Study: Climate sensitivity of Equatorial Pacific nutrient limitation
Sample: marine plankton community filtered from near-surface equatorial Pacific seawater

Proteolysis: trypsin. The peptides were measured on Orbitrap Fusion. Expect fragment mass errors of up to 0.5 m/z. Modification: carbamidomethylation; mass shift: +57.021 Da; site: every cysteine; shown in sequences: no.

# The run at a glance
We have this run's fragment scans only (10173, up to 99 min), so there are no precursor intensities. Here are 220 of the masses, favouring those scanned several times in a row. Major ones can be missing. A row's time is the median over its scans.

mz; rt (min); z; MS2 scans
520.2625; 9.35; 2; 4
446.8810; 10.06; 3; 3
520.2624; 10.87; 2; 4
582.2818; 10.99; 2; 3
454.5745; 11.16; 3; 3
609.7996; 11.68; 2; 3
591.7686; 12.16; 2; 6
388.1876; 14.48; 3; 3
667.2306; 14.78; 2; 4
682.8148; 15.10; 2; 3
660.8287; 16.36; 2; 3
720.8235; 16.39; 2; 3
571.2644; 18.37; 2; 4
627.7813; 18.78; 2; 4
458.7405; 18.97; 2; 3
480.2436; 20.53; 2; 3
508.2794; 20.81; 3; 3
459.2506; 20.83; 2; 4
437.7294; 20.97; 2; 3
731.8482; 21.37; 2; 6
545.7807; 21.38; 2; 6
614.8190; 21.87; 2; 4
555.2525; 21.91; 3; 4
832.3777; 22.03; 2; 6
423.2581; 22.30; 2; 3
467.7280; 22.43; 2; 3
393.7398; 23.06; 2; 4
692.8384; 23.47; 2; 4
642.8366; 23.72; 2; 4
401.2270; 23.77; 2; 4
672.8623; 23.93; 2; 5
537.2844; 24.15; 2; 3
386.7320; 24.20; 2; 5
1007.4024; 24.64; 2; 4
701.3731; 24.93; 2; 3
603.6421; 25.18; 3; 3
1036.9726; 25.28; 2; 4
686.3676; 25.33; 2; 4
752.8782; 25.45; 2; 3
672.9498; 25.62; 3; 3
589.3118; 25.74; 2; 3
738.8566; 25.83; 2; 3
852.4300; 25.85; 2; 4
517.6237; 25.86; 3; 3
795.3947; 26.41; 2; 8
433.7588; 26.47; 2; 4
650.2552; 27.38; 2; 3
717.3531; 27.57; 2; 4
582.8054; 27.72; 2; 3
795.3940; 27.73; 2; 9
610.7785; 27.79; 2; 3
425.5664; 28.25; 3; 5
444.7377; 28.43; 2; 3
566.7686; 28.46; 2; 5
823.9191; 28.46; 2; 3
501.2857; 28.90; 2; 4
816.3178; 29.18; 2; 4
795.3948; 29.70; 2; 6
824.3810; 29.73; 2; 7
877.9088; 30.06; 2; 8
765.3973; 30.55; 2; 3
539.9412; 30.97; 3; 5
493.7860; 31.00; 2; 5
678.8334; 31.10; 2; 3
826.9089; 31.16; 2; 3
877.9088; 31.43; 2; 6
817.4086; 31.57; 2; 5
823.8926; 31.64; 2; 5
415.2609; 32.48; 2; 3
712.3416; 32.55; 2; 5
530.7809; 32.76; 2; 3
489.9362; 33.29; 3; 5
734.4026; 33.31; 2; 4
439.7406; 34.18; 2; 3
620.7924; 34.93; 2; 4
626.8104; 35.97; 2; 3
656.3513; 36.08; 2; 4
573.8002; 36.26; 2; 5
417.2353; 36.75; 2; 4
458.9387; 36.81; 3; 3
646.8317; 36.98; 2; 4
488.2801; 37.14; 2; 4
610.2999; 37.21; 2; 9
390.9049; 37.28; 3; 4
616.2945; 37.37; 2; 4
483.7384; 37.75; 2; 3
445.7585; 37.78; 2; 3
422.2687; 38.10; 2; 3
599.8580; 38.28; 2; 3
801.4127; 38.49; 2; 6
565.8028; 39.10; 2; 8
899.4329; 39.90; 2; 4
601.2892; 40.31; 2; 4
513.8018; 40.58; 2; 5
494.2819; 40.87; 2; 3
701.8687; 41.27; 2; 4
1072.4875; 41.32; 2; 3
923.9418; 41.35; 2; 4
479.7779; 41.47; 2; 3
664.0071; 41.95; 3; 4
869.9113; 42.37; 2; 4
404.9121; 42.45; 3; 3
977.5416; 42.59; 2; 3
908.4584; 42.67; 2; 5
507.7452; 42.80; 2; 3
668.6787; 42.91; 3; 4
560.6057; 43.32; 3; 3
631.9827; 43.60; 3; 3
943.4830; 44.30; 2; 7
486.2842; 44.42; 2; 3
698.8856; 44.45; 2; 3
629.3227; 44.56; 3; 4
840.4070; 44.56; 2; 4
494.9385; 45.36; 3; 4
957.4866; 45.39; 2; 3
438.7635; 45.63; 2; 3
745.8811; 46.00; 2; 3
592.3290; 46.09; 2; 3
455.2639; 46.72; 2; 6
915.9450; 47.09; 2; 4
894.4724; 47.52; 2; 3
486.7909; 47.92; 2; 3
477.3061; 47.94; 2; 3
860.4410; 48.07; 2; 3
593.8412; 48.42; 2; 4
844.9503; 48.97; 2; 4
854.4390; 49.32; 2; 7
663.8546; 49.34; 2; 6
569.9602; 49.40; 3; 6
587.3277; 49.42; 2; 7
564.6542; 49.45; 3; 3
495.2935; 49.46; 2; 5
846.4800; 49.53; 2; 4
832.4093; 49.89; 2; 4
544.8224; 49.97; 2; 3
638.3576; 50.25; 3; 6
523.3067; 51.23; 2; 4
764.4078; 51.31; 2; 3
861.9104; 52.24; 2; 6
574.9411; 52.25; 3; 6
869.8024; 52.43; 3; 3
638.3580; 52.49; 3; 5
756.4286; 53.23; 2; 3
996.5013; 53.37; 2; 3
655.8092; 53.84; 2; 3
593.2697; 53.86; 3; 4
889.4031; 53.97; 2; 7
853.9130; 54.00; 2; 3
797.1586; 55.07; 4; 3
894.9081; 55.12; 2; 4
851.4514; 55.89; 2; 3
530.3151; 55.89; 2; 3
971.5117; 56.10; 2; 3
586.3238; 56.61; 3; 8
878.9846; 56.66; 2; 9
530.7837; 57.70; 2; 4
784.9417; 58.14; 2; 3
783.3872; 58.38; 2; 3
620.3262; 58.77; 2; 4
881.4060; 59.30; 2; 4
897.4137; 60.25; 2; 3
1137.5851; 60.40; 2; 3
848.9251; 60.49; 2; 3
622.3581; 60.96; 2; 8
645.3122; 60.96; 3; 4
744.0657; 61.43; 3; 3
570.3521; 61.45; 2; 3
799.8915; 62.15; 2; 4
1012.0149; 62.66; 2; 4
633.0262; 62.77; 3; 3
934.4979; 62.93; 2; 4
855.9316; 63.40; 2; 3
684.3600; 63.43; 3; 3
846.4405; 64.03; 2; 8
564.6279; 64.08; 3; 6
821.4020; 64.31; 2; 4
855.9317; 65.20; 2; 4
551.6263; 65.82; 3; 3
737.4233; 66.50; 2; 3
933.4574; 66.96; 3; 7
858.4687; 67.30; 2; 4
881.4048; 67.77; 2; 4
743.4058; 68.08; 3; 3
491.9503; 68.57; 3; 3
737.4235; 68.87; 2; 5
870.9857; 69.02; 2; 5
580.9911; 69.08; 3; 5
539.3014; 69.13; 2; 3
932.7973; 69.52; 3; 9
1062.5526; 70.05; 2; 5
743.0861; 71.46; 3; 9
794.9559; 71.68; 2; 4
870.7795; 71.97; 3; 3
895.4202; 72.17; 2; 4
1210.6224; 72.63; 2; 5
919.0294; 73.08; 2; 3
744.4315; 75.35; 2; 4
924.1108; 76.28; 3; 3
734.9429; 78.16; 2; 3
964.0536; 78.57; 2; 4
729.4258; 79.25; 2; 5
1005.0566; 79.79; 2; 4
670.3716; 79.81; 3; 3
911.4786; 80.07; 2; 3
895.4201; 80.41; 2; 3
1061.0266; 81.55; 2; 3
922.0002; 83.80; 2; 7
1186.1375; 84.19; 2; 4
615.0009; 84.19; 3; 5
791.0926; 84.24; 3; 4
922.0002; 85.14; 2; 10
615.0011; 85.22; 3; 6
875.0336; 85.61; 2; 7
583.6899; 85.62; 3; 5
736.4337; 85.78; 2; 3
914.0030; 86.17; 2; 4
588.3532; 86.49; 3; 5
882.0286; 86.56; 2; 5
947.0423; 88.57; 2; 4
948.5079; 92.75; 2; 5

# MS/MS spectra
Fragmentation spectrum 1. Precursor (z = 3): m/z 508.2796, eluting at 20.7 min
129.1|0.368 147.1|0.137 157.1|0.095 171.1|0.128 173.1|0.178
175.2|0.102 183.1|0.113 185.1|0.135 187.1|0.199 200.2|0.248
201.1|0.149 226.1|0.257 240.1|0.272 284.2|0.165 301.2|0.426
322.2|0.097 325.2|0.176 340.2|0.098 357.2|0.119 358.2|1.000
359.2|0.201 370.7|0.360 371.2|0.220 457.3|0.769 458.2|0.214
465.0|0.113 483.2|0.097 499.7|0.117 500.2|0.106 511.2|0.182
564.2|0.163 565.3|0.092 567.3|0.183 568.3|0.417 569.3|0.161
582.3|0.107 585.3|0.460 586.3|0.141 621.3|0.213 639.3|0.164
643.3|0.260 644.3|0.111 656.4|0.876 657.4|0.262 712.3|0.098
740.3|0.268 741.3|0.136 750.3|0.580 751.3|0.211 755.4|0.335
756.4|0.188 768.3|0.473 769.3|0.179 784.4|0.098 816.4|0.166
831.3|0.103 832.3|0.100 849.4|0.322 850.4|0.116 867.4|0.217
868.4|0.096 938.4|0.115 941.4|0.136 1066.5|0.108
Likeliest peptide: EKPQVGEVAQVGPGK (confidence 99%)
Ion assignments: {"y1": 147.1, "y3": 301.2, "y4": 358.2, "y5": 457.3, "y6": 585.3, "y7": 656.4, "y8": 755.4, "y10": 941.4, "b4": 483.2, "b5": 582.3, "b6": 639.3, "b7": 768.3, "b8": 867.4, "b9": 938.4, "b10": 1066.5, "y1-18": 129.1, "y2-17": 187.1, "y3-17": 284.2, "y4-18": 340.2, "y6-18": 567.3, "y6-17": 568.3, "b2-18": 240.1, "b6-18": 621.3, "b8-18": 849.4, "y4 M+1": 359.2, "y5 M+1": 458.2, "y6-17 M+1": 569.3, "y6 M+1": 586.3, "y7 M+1": 657.4, "y8 M+1": 756.4, "b7 M+1": 769.3, "b8-18 M+1": 850.4, "b8 M+1": 868.4}

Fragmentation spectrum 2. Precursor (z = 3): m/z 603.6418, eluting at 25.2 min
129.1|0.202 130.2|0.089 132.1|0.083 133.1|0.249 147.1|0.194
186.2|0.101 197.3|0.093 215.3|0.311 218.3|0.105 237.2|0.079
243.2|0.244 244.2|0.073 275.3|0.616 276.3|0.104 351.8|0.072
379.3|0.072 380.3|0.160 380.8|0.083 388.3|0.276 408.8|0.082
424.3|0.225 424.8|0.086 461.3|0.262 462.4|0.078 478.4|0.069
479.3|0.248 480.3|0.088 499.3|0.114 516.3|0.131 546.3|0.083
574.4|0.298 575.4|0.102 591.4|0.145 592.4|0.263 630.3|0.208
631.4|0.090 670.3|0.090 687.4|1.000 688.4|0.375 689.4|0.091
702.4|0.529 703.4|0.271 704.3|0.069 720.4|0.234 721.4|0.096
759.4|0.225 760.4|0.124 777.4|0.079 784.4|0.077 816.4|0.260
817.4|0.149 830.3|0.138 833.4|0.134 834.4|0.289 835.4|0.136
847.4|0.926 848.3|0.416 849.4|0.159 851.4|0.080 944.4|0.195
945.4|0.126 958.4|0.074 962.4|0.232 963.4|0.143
Likeliest peptide: EIVHIQGGQCGNQIGAK (confidence 50%); or ELVHIQGGQCGNQIGAK (confidence 50%)
The I/L forms fit the peaks equally well.
Ion assignments for the leading candidate: {"y1": 147.1, "y2": 218.3, "y3": 275.3, "y4": 388.3, "y5": 516.3, "y6": 630.3, "y7": 687.4, "y8": 847.4, "y8^2+": 424.3, "b2": 243.2, "b4": 479.3, "b5": 592.4, "b6": 720.4, "b7": 777.4, "b8": 834.4, "b9": 962.4, "y1-18": 129.1, "y5-17": 499.3, "y7-17": 670.3, "y9-17": 958.4, "b5-18": 574.4, "b8-18": 816.4, "b8-18^2+": 408.8, "a2": 215.3, "b6-18 or b13-18^2+": 702.4, "b4 M+1": 480.3, "b5-18 M+1": 575.4, "y6 M+1": 631.4, "y7 M+1": 688.4, "b6 M+1": 721.4, "b8-18 M+1": 817.4, "b8 M+1": 835.4, "y8 M+1": 848.3, "b9 M+1": 963.4}

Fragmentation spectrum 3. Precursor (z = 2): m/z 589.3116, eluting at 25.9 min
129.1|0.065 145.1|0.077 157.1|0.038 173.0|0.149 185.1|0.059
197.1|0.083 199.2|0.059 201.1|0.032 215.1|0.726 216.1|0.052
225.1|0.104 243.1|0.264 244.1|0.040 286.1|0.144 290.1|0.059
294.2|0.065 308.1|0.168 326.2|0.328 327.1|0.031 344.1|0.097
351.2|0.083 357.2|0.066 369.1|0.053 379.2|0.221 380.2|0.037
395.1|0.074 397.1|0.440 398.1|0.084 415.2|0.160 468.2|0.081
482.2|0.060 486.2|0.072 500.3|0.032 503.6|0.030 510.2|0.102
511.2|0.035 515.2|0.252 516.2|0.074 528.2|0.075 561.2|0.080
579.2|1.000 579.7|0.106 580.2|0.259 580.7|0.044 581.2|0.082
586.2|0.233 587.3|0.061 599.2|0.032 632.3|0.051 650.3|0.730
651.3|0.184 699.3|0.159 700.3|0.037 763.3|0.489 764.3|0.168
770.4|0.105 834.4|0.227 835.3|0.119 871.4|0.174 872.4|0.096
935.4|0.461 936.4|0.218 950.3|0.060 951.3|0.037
Likeliest peptide: ELTALAPSTM[Oxidation]K (confidence 60%); or EITALAPSTM[Oxidation]K (confidence 35%)
The I/L forms fit the peaks equally well.
Ion assignments for the leading candidate: {"y2": 294.2, "y3": 395.1, "y4": 482.2, "y5": 579.2, "y5^2+": 290.1, "y6": 650.3, "y7": 763.3, "y8": 834.4, "y9": 935.4, "y9^2+": 468.2, "b2": 243.1, "b3": 344.1, "b4": 415.2, "b5": 528.2, "b6": 599.2, "y1-18": 129.1, "y5-18": 561.2, "y6-18": 632.3, "b2-18": 225.1, "b3-18": 326.2, "b4-18": 397.1, "b5-18": 510.2, "a2": 215.1, "a5": 500.3, "b4-18 M+1": 398.1, "y6 M+1": 651.3, "y7 M+1": 764.3, "y8 M+1": 835.3, "y9 M+1": 936.4}

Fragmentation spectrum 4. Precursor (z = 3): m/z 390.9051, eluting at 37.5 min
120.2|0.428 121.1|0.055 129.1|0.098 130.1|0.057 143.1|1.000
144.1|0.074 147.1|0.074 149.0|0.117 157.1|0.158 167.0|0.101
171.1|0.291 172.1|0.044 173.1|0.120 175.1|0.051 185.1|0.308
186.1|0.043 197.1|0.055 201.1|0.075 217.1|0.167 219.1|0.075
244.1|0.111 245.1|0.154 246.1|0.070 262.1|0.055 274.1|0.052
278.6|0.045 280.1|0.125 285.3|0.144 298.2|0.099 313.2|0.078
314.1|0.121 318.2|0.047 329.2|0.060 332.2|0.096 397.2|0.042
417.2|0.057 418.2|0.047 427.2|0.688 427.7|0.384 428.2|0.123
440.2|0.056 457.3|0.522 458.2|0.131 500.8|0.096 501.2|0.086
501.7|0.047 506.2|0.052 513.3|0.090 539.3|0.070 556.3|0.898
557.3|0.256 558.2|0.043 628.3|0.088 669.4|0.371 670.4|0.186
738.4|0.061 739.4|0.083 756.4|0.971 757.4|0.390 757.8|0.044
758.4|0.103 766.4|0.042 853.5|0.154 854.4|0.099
Likeliest peptide: AVFPSIVGRPK (confidence 99%)
Ion assignments: {"y1": 147.1, "y2": 244.1, "y4": 457.3, "y5": 556.3, "y5^2+": 278.6, "y6": 669.4, "y7": 756.4, "y8": 853.5, "y8^2+": 427.2, "y8^3+": 285.3, "y9^2+": 500.8, "b2": 171.1, "b3": 318.2, "b10^2+": 513.3, "y1-18": 129.1, "y4-17": 440.2, "y5-17": 539.3, "b4-18": 397.2, "a2": 143.1, "Imm-F": 120.2, "y4 M+1": 458.2, "y5 M+1": 557.3, "y6 M+1": 670.4, "y7 M+1": 757.4, "y8 M+1": 854.4}

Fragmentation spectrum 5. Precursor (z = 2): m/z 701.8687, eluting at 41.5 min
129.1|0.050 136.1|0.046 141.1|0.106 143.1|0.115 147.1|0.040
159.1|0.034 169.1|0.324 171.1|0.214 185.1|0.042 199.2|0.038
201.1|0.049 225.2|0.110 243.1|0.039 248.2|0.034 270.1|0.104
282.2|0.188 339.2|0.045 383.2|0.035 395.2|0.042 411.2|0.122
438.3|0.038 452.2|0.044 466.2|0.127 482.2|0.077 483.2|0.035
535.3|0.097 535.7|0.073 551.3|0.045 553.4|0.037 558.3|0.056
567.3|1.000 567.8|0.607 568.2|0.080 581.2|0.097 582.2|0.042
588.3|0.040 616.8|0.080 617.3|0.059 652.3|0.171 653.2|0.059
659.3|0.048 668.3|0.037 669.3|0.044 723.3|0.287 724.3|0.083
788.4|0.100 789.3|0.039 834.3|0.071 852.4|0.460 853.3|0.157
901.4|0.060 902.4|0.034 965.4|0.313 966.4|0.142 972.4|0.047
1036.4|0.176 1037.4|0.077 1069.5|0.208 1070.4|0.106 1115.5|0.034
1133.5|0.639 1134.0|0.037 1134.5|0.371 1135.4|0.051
Likeliest peptide: GLVPAIEAADAM[Oxidation]TK (confidence 99%)
Ion assignments: {"y1": 147.1, "y2": 248.2, "y3": 395.2, "y4": 466.2, "y5": 581.2, "y6": 652.3, "y7": 723.3, "y8": 852.4, "y9": 965.4, "y10": 1036.4, "y11": 1133.5, "y11^2+": 567.3, "y12^2+": 616.8, "b2": 171.1, "b3": 270.1, "b5": 438.3, "b6": 551.3, "y1-18": 129.1, "y8-18": 834.3, "y11-18": 1115.5, "a2": 143.1, "a4": 339.2, "y5 M+1": 582.2, "y6 M+1": 653.2, "y7 M+1": 724.3, "y8 M+1": 853.3, "y9 M+1": 966.4, "y10 M+1": 1037.4}

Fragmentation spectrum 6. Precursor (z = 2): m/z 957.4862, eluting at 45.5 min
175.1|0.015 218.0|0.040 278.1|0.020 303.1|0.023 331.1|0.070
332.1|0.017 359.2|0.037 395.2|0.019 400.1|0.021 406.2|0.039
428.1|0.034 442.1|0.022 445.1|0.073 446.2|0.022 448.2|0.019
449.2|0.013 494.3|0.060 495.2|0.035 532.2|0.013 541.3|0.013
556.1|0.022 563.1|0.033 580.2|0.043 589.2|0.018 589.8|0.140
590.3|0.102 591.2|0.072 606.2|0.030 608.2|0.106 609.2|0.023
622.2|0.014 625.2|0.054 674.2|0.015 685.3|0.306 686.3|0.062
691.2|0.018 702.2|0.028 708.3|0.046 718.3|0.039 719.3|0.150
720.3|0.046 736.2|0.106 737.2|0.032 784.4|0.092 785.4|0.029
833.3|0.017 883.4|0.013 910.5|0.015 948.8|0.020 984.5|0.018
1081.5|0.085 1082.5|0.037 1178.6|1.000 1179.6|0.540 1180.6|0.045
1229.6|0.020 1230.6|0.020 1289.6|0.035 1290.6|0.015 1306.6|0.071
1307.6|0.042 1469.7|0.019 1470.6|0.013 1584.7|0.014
Likeliest peptide: CGINYQPPTVVPGGDLAR (confidence 99%)
Ion assignments: {"y1": 175.1, "y3": 359.2, "y7": 685.3, "y8": 784.4, "y9^2+": 442.1, "y11": 1081.5, "y12": 1178.6, "y12^2+": 589.8, "y13": 1306.6, "b2": 218.0, "b3": 331.1, "b4": 445.1, "b5": 608.2, "b6": 736.2, "b7": 833.3, "b11": 1229.6, "y13-17": 1289.6, "b4-17": 428.1, "b6-18": 718.3, "b6-17": 719.3, "a3": 303.1, "a5": 580.2, "a6": 708.3, "b4 M+1": 446.2, "b5 M+1": 609.2, "y7 M+1": 686.3, "b6-17 M+1": 720.3, "b6 M+1": 737.2, "y8 M+1": 785.4, "y11 M+1": 1082.5, "y12 M+1": 1179.6, "y13-17 M+1": 1290.6, "y13 M+1": 1307.6}

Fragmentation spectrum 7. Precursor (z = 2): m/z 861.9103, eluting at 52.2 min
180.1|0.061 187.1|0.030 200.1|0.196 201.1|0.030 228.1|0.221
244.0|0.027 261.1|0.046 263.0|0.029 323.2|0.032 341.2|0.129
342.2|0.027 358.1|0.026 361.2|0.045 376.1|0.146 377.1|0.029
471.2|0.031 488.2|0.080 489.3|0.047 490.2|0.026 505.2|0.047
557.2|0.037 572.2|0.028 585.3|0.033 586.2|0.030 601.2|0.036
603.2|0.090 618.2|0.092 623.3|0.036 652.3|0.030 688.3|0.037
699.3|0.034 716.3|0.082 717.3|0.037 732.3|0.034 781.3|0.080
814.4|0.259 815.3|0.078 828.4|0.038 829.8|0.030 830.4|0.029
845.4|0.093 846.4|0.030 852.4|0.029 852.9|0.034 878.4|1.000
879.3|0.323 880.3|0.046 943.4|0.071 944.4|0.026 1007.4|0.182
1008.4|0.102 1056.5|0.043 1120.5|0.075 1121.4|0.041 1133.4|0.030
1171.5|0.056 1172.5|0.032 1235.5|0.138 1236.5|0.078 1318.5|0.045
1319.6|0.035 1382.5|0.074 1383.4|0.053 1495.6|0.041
Likeliest peptide: NILM[Oxidation]DLEPGTM[Oxidation]DSVR (confidence 99%)
Ion assignments: {"y3": 361.2, "y5": 623.3, "y7": 781.3, "y8": 878.4, "y9": 1007.4, "y10": 1120.5, "y11": 1235.5, "y11^2+": 618.2, "y12": 1382.5, "y13": 1495.6, "b2": 228.1, "b3": 341.2, "b4": 488.2, "b5": 603.2, "b6": 716.3, "b7": 845.4, "b3-18": 323.2, "b4-17": 471.2, "b5-18": 585.3, "b6-17": 699.3, "b7-17": 828.4, "a2": 200.1, "a6": 688.3, "precursor-18^2+": 852.9, "b6 M+1": 717.3, "b7 M+1": 846.4, "y8 M+1": 879.3, "y9 M+1": 1008.4, "y10 M+1": 1121.4, "y11 M+1": 1236.5, "y12 M+1": 1383.4}

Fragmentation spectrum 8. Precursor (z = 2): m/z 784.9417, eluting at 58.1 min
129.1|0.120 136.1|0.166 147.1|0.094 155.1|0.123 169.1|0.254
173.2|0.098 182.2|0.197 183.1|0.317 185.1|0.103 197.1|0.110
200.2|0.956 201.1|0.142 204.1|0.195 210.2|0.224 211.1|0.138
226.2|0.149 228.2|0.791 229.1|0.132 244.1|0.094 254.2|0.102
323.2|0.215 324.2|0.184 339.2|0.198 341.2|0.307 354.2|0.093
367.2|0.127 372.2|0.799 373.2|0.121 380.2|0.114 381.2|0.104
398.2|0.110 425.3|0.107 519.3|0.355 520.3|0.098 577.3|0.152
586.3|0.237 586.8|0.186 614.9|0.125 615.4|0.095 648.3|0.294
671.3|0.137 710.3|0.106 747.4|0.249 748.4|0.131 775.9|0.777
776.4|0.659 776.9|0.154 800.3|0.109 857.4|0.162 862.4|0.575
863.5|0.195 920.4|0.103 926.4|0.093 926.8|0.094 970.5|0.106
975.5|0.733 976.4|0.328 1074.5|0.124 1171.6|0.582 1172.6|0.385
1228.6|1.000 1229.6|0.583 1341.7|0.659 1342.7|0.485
Likeliest peptide: QVIGPVLDVEFPAGK (confidence 99%)
Ion assignments: {"y1": 147.1, "y2": 204.1, "y4": 372.2, "y5": 519.3, "y6": 648.3, "y7": 747.4, "y8": 862.4, "y9": 975.5, "y10": 1074.5, "y11": 1171.6, "y11^2+": 586.3, "y12": 1228.6, "y12^2+": 614.9, "y13": 1341.7, "y13^2+": 671.3, "b2": 228.2, "b3": 341.2, "b4": 398.2, "y1-18": 129.1, "y4-18": 354.2, "b2-18": 210.2, "b3-18": 323.2, "b4-18": 380.2, "b6-17": 577.3, "a2": 200.2, "precursor-18^2+": 775.9, "y4 M+1": 373.2, "y5 M+1": 520.3, "y7 M+1": 748.4, "y8 M+1": 863.5, "y9 M+1": 976.4, "y11 M+1": 1172.6, "y12 M+1": 1229.6, "y13 M+1": 1342.7}

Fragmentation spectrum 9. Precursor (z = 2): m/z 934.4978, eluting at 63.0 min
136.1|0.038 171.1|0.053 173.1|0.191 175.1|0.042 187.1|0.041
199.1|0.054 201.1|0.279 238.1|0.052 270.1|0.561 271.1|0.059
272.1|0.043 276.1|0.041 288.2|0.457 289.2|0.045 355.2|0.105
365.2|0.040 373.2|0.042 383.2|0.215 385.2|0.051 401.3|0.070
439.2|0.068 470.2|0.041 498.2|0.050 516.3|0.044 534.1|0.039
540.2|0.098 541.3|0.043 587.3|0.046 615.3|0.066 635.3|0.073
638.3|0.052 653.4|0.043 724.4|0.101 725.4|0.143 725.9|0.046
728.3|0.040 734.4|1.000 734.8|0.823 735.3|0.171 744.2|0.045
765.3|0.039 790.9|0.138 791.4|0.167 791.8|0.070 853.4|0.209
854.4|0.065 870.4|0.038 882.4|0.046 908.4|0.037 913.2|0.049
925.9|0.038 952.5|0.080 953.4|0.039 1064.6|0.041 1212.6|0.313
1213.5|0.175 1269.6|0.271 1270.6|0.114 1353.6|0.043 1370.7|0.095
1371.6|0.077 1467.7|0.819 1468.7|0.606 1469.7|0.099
Likeliest peptide: SLSLPTGPYVEALTYTR (confidence 99%)
Ion assignments: {"y1": 175.1, "y2": 276.1, "y3": 439.2, "y4": 540.2, "y5": 653.4, "y6": 724.4, "y7": 853.4, "y8": 952.5, "y10": 1212.6, "y11": 1269.6, "y12": 1370.7, "y13": 1467.7, "y13^2+": 734.4, "y14^2+": 791.4, "b2": 201.1, "b3": 288.2, "b4": 401.3, "b5": 498.2, "y12-17": 1353.6, "b3-18": 270.1, "b4-18": 383.2, "b7-18": 638.3, "a2": 173.1, "a4": 373.2, "a5": 470.2, "a8 or y13-18^2+": 725.4, "Imm-Y": 136.1, "y4 M+1": 541.3, "y7 M+1": 854.4, "y8 M+1": 953.4, "y10 M+1": 1213.5, "y11 M+1": 1270.6, "y12 M+1": 1371.6, "y13 M+1": 1468.7}

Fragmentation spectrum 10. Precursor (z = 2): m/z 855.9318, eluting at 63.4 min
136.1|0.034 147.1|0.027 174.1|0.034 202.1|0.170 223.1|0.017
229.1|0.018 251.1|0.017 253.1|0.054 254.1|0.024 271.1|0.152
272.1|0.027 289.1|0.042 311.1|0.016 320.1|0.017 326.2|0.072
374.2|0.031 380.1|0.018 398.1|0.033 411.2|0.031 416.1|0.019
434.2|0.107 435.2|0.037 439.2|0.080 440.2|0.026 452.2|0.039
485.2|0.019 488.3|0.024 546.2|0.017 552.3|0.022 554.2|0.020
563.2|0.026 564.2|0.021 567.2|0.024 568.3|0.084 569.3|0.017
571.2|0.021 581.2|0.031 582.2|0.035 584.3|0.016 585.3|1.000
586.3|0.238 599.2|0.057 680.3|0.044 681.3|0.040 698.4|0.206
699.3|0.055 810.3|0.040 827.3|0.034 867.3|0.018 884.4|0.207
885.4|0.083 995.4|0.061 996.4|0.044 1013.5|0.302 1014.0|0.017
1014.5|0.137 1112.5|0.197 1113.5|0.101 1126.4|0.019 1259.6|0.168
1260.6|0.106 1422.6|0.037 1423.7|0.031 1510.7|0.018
Likeliest peptide: NSSYFVEWIPNNIK (confidence 99%)
Ion assignments: {"y1": 147.1, "y3": 374.2, "y4": 488.3, "y5": 585.3, "y7": 884.4, "y8": 1013.5, "y9": 1112.5, "y10": 1259.6, "y11": 1422.6, "b2": 202.1, "b3": 289.1, "b4": 452.2, "b5": 599.2, "b7": 827.3, "b9": 1126.4, "y5-18": 567.2, "y5-17": 568.3, "b3-18": 271.1, "b4-18": 434.2, "b5-18": 581.2, "b5-17": 582.2, "b6-18": 680.3, "b7-17": 810.3, "a2": 174.1, "a5": 571.2, "y6 or b6": 698.4, "Imm-Y": 136.1, "y5-17 M+1": 569.3, "y5 M+1": 586.3, "y7 M+1": 885.4, "y9 M+1": 1113.5, "y10 M+1": 1260.6}

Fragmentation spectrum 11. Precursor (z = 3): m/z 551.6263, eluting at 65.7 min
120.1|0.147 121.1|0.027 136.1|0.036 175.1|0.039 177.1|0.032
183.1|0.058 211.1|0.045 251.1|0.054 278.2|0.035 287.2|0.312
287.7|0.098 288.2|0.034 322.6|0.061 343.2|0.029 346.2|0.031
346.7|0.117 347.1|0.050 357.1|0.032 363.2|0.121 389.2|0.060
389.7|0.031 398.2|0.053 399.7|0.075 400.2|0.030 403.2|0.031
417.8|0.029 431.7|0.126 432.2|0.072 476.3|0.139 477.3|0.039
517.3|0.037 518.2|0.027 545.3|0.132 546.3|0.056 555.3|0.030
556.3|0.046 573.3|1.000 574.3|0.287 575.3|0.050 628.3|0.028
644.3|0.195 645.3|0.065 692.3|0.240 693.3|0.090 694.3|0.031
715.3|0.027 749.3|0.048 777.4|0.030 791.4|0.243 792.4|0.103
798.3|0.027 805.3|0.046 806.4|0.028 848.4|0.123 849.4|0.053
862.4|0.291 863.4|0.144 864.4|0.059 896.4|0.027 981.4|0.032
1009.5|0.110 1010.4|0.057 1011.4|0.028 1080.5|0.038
Likeliest peptide: LHFFM[Oxidation]IGFAPLTSR (confidence 99%)
Ion assignments: {"y1": 175.1, "y3": 363.2, "y4": 476.3, "y5": 573.3, "y5^2+": 287.2, "y6": 644.3, "y6^2+": 322.6, "y7": 791.4, "y8": 848.4, "y11^2+": 628.3, "b2": 251.1, "b3": 398.2, "b4": 545.3, "b5": 692.3, "b5^2+": 346.7, "b6": 805.3, "b6^2+": 403.2, "b7": 862.4, "b7^2+": 431.7, "b8": 1009.5, "b9": 1080.5, "y5-17": 556.3, "a4": 517.3, "a6": 777.4, "Imm-F": 120.1, "y4 M+1": 477.3, "b4 M+1": 546.3, "y5 M+1": 574.3, "y6 M+1": 645.3, "b5 M+1": 693.3, "y7 M+1": 792.4, "b6 M+1": 806.4, "y8 M+1": 849.4, "b7 M+1": 863.4, "b8 M+1": 1010.4}

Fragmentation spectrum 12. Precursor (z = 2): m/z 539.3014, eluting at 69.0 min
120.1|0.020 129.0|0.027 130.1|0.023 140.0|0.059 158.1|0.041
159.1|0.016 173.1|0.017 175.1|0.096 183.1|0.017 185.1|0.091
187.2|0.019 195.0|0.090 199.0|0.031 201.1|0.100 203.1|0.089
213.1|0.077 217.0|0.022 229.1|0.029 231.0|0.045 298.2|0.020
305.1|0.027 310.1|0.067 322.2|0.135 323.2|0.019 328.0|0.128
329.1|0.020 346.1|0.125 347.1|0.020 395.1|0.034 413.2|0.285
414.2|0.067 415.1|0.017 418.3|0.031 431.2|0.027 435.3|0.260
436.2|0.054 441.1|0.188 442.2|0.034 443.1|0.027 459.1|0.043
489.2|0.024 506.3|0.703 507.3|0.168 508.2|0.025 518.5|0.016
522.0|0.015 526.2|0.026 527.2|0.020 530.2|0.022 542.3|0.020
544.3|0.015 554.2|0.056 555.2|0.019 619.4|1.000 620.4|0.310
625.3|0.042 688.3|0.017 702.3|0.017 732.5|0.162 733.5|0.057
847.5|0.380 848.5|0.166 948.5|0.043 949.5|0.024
Likeliest peptide: ETDILALFR (confidence 99%)
Ion assignments: {"y1": 175.1, "y2": 322.2, "y3": 435.3, "y4": 506.3, "y5": 619.4, "y6": 732.5, "y7": 847.5, "y8": 948.5, "b2": 231.0, "b3": 346.1, "b4": 459.1, "y1-17": 158.1, "y2-17": 305.1, "y3-17": 418.3, "y4-17": 489.2, "b2-18": 213.1, "b3-18": 328.0, "b4-18": 441.1, "b5-18": 554.2, "b6-18": 625.3, "a2": 203.1, "a4": 431.2, "Imm-F": 120.1, "y3 M+1": 436.2, "b4-18 M+1": 442.2, "y4 M+1": 507.3, "b5-18 M+1": 555.2, "y5 M+1": 620.4, "y6 M+1": 733.5, "y7 M+1": 848.5, "y8 M+1": 949.5}

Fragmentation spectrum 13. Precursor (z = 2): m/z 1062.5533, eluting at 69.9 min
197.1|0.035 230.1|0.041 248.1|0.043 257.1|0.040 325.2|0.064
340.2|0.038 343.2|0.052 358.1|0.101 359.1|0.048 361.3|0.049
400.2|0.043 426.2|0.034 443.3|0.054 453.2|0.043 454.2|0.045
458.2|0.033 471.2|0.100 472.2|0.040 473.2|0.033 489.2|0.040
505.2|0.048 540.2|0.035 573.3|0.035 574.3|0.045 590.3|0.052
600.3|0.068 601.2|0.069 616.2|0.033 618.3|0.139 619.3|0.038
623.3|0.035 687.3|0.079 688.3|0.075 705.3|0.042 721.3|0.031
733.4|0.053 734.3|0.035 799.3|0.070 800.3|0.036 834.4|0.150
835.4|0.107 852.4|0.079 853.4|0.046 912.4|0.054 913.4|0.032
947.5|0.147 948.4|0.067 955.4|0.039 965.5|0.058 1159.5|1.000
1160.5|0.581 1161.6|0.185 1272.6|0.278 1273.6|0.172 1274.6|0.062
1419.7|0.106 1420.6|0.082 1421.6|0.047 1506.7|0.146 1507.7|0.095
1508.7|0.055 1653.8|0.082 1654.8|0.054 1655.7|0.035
Likeliest peptide: LTQGAFSFLPDLTDEQITK (confidence 99%)
Ion assignments: {"y2": 248.1, "y3": 361.3, "y4": 489.2, "y6": 733.4, "y8": 947.5, "y10": 1159.5, "y11": 1272.6, "y12": 1419.7, "y14": 1653.8, "y17^2+": 955.4, "b4": 400.2, "b5": 471.2, "b7": 705.3, "b8": 852.4, "b9": 965.5, "y2-18": 230.1, "b2-18": 197.1, "b3-18": 325.2, "b5-18": 453.2, "b5-17": 454.2, "b7-18": 687.3, "a5": 443.3, "a6": 590.3, "b6 or y5": 618.3, "y7 or b8-18": 834.4, "y13 or b14": 1506.7, "b8 M+1": 853.4, "y10 M+1": 1160.5, "y12 M+1": 1420.6, "y14 M+1": 1654.8}

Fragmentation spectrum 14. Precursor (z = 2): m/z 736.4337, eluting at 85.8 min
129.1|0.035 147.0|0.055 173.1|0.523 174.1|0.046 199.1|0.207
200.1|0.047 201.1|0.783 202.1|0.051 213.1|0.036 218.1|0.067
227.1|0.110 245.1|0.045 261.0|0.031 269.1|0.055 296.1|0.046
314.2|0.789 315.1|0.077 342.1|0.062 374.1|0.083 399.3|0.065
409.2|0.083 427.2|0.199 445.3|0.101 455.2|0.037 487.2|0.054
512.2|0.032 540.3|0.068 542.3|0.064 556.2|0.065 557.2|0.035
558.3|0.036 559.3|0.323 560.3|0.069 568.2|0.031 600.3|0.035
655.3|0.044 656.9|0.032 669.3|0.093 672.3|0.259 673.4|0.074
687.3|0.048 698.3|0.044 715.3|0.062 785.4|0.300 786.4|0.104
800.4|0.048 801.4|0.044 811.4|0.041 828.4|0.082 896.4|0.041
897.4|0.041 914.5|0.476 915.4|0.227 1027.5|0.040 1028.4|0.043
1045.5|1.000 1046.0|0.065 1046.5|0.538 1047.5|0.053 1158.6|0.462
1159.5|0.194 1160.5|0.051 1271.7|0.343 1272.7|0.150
Likeliest peptide: TVLIMELINNIAK (confidence 99%)
Ion assignments: {"y1": 147.0, "y2": 218.1, "y4": 445.3, "y5": 559.3, "y6": 672.3, "y7": 785.4, "y8": 914.5, "y9": 1045.5, "y10": 1158.6, "y11": 1271.7, "b2": 201.1, "b3": 314.2, "b4": 427.2, "b5": 558.3, "b6": 687.3, "b7": 800.4, "y1-18": 129.1, "y5-17": 542.3, "y6-17": 655.3, "y8-17": 897.4, "y9-17": 1028.4, "b3-18": 296.1, "b4-18": 409.2, "b5-18": 540.3, "b6-18": 669.3, "a2": 173.1, "a4": 399.3, "y5 M+1": 560.3, "y6 M+1": 673.4, "y7 M+1": 786.4, "y8 M+1": 915.4, "y10 M+1": 1159.5, "y11 M+1": 1272.7}

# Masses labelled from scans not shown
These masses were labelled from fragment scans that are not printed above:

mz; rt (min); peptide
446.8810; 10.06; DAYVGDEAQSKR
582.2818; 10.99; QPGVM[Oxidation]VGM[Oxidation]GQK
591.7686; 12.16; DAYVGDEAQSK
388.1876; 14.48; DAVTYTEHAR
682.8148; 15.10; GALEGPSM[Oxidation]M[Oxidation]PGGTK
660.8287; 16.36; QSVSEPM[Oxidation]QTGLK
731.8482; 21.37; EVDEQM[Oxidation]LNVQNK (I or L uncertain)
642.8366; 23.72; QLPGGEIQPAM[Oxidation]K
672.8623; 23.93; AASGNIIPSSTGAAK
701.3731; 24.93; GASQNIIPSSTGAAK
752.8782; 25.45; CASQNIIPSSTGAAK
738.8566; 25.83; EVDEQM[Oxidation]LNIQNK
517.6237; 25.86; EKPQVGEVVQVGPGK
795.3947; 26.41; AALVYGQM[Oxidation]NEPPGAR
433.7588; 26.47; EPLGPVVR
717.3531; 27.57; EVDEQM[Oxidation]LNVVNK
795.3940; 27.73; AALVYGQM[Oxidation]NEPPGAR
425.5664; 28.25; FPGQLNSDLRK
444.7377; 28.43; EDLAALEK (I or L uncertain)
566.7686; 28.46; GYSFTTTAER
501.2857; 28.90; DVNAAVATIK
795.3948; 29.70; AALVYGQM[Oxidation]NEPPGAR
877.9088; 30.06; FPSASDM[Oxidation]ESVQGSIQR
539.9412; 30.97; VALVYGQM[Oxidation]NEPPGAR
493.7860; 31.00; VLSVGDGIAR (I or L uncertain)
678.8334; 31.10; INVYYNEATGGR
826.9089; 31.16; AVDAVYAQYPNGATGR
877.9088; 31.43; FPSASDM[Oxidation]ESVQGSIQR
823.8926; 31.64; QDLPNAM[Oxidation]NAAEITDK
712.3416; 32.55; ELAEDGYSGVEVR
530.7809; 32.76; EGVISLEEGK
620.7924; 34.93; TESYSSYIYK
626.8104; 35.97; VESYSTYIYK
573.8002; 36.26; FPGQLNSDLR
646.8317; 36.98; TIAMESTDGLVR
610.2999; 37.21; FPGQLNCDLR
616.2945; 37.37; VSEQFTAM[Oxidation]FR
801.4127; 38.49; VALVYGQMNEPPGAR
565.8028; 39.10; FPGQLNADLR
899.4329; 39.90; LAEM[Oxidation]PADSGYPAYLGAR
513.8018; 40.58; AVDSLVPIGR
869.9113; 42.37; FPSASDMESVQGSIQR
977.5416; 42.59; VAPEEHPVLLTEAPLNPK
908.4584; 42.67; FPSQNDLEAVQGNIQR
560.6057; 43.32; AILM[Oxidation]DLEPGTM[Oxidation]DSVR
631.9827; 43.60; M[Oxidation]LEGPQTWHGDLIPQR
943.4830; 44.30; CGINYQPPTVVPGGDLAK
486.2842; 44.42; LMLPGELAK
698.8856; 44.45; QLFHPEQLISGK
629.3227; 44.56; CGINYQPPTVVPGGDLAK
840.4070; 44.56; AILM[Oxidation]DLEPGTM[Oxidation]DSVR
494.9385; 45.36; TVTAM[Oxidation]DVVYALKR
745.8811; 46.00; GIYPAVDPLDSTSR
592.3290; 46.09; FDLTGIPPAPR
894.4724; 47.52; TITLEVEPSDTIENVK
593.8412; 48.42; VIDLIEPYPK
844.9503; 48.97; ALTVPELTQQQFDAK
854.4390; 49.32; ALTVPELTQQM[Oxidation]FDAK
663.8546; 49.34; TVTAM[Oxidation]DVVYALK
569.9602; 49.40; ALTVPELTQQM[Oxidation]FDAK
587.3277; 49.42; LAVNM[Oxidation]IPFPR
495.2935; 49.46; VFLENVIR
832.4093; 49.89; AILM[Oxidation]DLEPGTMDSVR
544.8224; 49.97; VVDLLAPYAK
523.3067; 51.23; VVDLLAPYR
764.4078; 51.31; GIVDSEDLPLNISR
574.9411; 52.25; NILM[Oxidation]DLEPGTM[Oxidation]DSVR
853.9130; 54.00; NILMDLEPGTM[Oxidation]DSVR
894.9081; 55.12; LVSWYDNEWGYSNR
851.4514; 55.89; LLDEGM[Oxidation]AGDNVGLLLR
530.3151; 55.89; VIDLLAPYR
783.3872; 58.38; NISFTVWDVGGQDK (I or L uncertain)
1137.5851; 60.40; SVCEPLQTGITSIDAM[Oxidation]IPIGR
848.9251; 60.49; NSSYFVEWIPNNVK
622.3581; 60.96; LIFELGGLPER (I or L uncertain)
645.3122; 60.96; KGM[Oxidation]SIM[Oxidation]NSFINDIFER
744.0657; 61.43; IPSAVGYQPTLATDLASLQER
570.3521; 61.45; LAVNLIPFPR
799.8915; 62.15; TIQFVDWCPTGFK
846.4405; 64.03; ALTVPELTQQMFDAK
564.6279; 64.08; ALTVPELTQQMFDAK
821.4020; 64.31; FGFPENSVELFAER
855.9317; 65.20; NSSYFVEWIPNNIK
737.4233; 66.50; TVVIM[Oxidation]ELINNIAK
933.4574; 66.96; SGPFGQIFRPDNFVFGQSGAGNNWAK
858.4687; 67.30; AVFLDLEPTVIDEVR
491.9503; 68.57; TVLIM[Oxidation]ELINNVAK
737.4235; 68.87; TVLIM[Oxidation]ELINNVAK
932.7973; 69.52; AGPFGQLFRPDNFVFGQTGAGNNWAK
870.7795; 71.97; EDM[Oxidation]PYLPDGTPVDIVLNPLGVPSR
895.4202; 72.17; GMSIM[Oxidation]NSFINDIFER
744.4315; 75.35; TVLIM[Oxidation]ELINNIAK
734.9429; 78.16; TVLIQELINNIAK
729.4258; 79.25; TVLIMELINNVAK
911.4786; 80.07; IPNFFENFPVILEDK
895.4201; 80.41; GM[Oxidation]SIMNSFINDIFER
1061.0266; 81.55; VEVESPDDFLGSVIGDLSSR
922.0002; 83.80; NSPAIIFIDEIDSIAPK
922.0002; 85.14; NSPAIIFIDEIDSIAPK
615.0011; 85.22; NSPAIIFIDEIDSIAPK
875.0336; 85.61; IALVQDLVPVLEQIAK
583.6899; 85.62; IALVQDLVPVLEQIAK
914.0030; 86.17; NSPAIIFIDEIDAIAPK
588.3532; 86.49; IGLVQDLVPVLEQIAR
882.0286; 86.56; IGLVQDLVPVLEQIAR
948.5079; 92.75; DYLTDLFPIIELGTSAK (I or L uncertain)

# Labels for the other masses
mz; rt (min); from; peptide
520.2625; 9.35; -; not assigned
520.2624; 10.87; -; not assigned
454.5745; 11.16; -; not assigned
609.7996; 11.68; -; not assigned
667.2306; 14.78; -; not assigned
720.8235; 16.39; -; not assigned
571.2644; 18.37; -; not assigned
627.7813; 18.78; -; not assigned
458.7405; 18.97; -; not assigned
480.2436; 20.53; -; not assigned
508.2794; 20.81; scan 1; EKPQVGEVAQVGPGK
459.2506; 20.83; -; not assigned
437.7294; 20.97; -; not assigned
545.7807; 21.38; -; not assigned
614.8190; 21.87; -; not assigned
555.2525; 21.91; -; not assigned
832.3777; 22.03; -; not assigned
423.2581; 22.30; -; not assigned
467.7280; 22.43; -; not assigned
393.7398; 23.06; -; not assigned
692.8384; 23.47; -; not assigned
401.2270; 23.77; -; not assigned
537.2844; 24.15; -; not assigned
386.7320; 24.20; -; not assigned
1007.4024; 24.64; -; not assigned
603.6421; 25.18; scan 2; EIVHIQGGQCGNQIGAK (I or L uncertain)
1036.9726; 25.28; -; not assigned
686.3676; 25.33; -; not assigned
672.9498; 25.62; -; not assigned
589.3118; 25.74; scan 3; ELTALAPSTM[Oxidation]K (I or L uncertain)
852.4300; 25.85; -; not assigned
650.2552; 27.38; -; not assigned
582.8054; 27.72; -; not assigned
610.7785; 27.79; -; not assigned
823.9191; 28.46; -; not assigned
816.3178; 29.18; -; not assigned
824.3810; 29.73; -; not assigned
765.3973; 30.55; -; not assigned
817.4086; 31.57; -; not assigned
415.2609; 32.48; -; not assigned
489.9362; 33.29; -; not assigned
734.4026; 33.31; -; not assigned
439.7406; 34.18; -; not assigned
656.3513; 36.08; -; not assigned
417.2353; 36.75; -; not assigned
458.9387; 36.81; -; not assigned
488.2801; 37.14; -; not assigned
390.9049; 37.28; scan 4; AVFPSIVGRPK
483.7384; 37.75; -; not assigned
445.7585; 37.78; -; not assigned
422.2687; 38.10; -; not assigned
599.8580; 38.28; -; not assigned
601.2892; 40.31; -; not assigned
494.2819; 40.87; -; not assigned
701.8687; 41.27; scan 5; GLVPAIEAADAM[Oxidation]TK
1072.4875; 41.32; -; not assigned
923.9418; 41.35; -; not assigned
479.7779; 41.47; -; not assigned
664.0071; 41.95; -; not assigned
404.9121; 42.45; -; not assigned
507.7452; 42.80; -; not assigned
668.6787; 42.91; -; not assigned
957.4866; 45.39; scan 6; CGINYQPPTVVPGGDLAR
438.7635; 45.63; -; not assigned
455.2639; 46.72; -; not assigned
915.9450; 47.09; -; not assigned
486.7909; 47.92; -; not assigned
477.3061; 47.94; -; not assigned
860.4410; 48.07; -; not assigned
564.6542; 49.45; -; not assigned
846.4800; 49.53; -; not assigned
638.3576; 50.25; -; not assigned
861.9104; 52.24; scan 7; NILM[Oxidation]DLEPGTM[Oxidation]DSVR
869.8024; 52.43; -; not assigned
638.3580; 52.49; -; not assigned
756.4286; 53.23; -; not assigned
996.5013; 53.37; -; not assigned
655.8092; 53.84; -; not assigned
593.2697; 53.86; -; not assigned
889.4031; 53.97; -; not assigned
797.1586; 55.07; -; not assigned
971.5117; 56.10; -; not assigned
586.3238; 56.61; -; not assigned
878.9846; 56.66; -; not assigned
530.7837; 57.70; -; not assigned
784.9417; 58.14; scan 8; QVIGPVLDVEFPAGK
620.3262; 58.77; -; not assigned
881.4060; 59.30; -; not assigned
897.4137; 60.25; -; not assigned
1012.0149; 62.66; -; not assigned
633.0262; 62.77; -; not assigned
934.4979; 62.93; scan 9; SLSLPTGPYVEALTYTR
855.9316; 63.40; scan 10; NSSYFVEWIPNNIK
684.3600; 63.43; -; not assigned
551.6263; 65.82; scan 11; LHFFM[Oxidation]IGFAPLTSR
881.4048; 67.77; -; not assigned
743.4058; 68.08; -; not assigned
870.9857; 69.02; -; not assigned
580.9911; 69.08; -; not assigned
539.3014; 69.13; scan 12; ETDILALFR
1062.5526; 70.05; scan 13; LTQGAFSFLPDLTDEQITK
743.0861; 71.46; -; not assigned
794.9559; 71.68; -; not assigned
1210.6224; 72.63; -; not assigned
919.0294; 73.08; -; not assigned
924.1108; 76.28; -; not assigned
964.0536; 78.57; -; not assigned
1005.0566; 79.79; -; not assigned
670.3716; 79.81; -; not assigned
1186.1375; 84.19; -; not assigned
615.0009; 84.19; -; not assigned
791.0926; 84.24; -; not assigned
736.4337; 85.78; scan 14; TVLIMELINNIAK
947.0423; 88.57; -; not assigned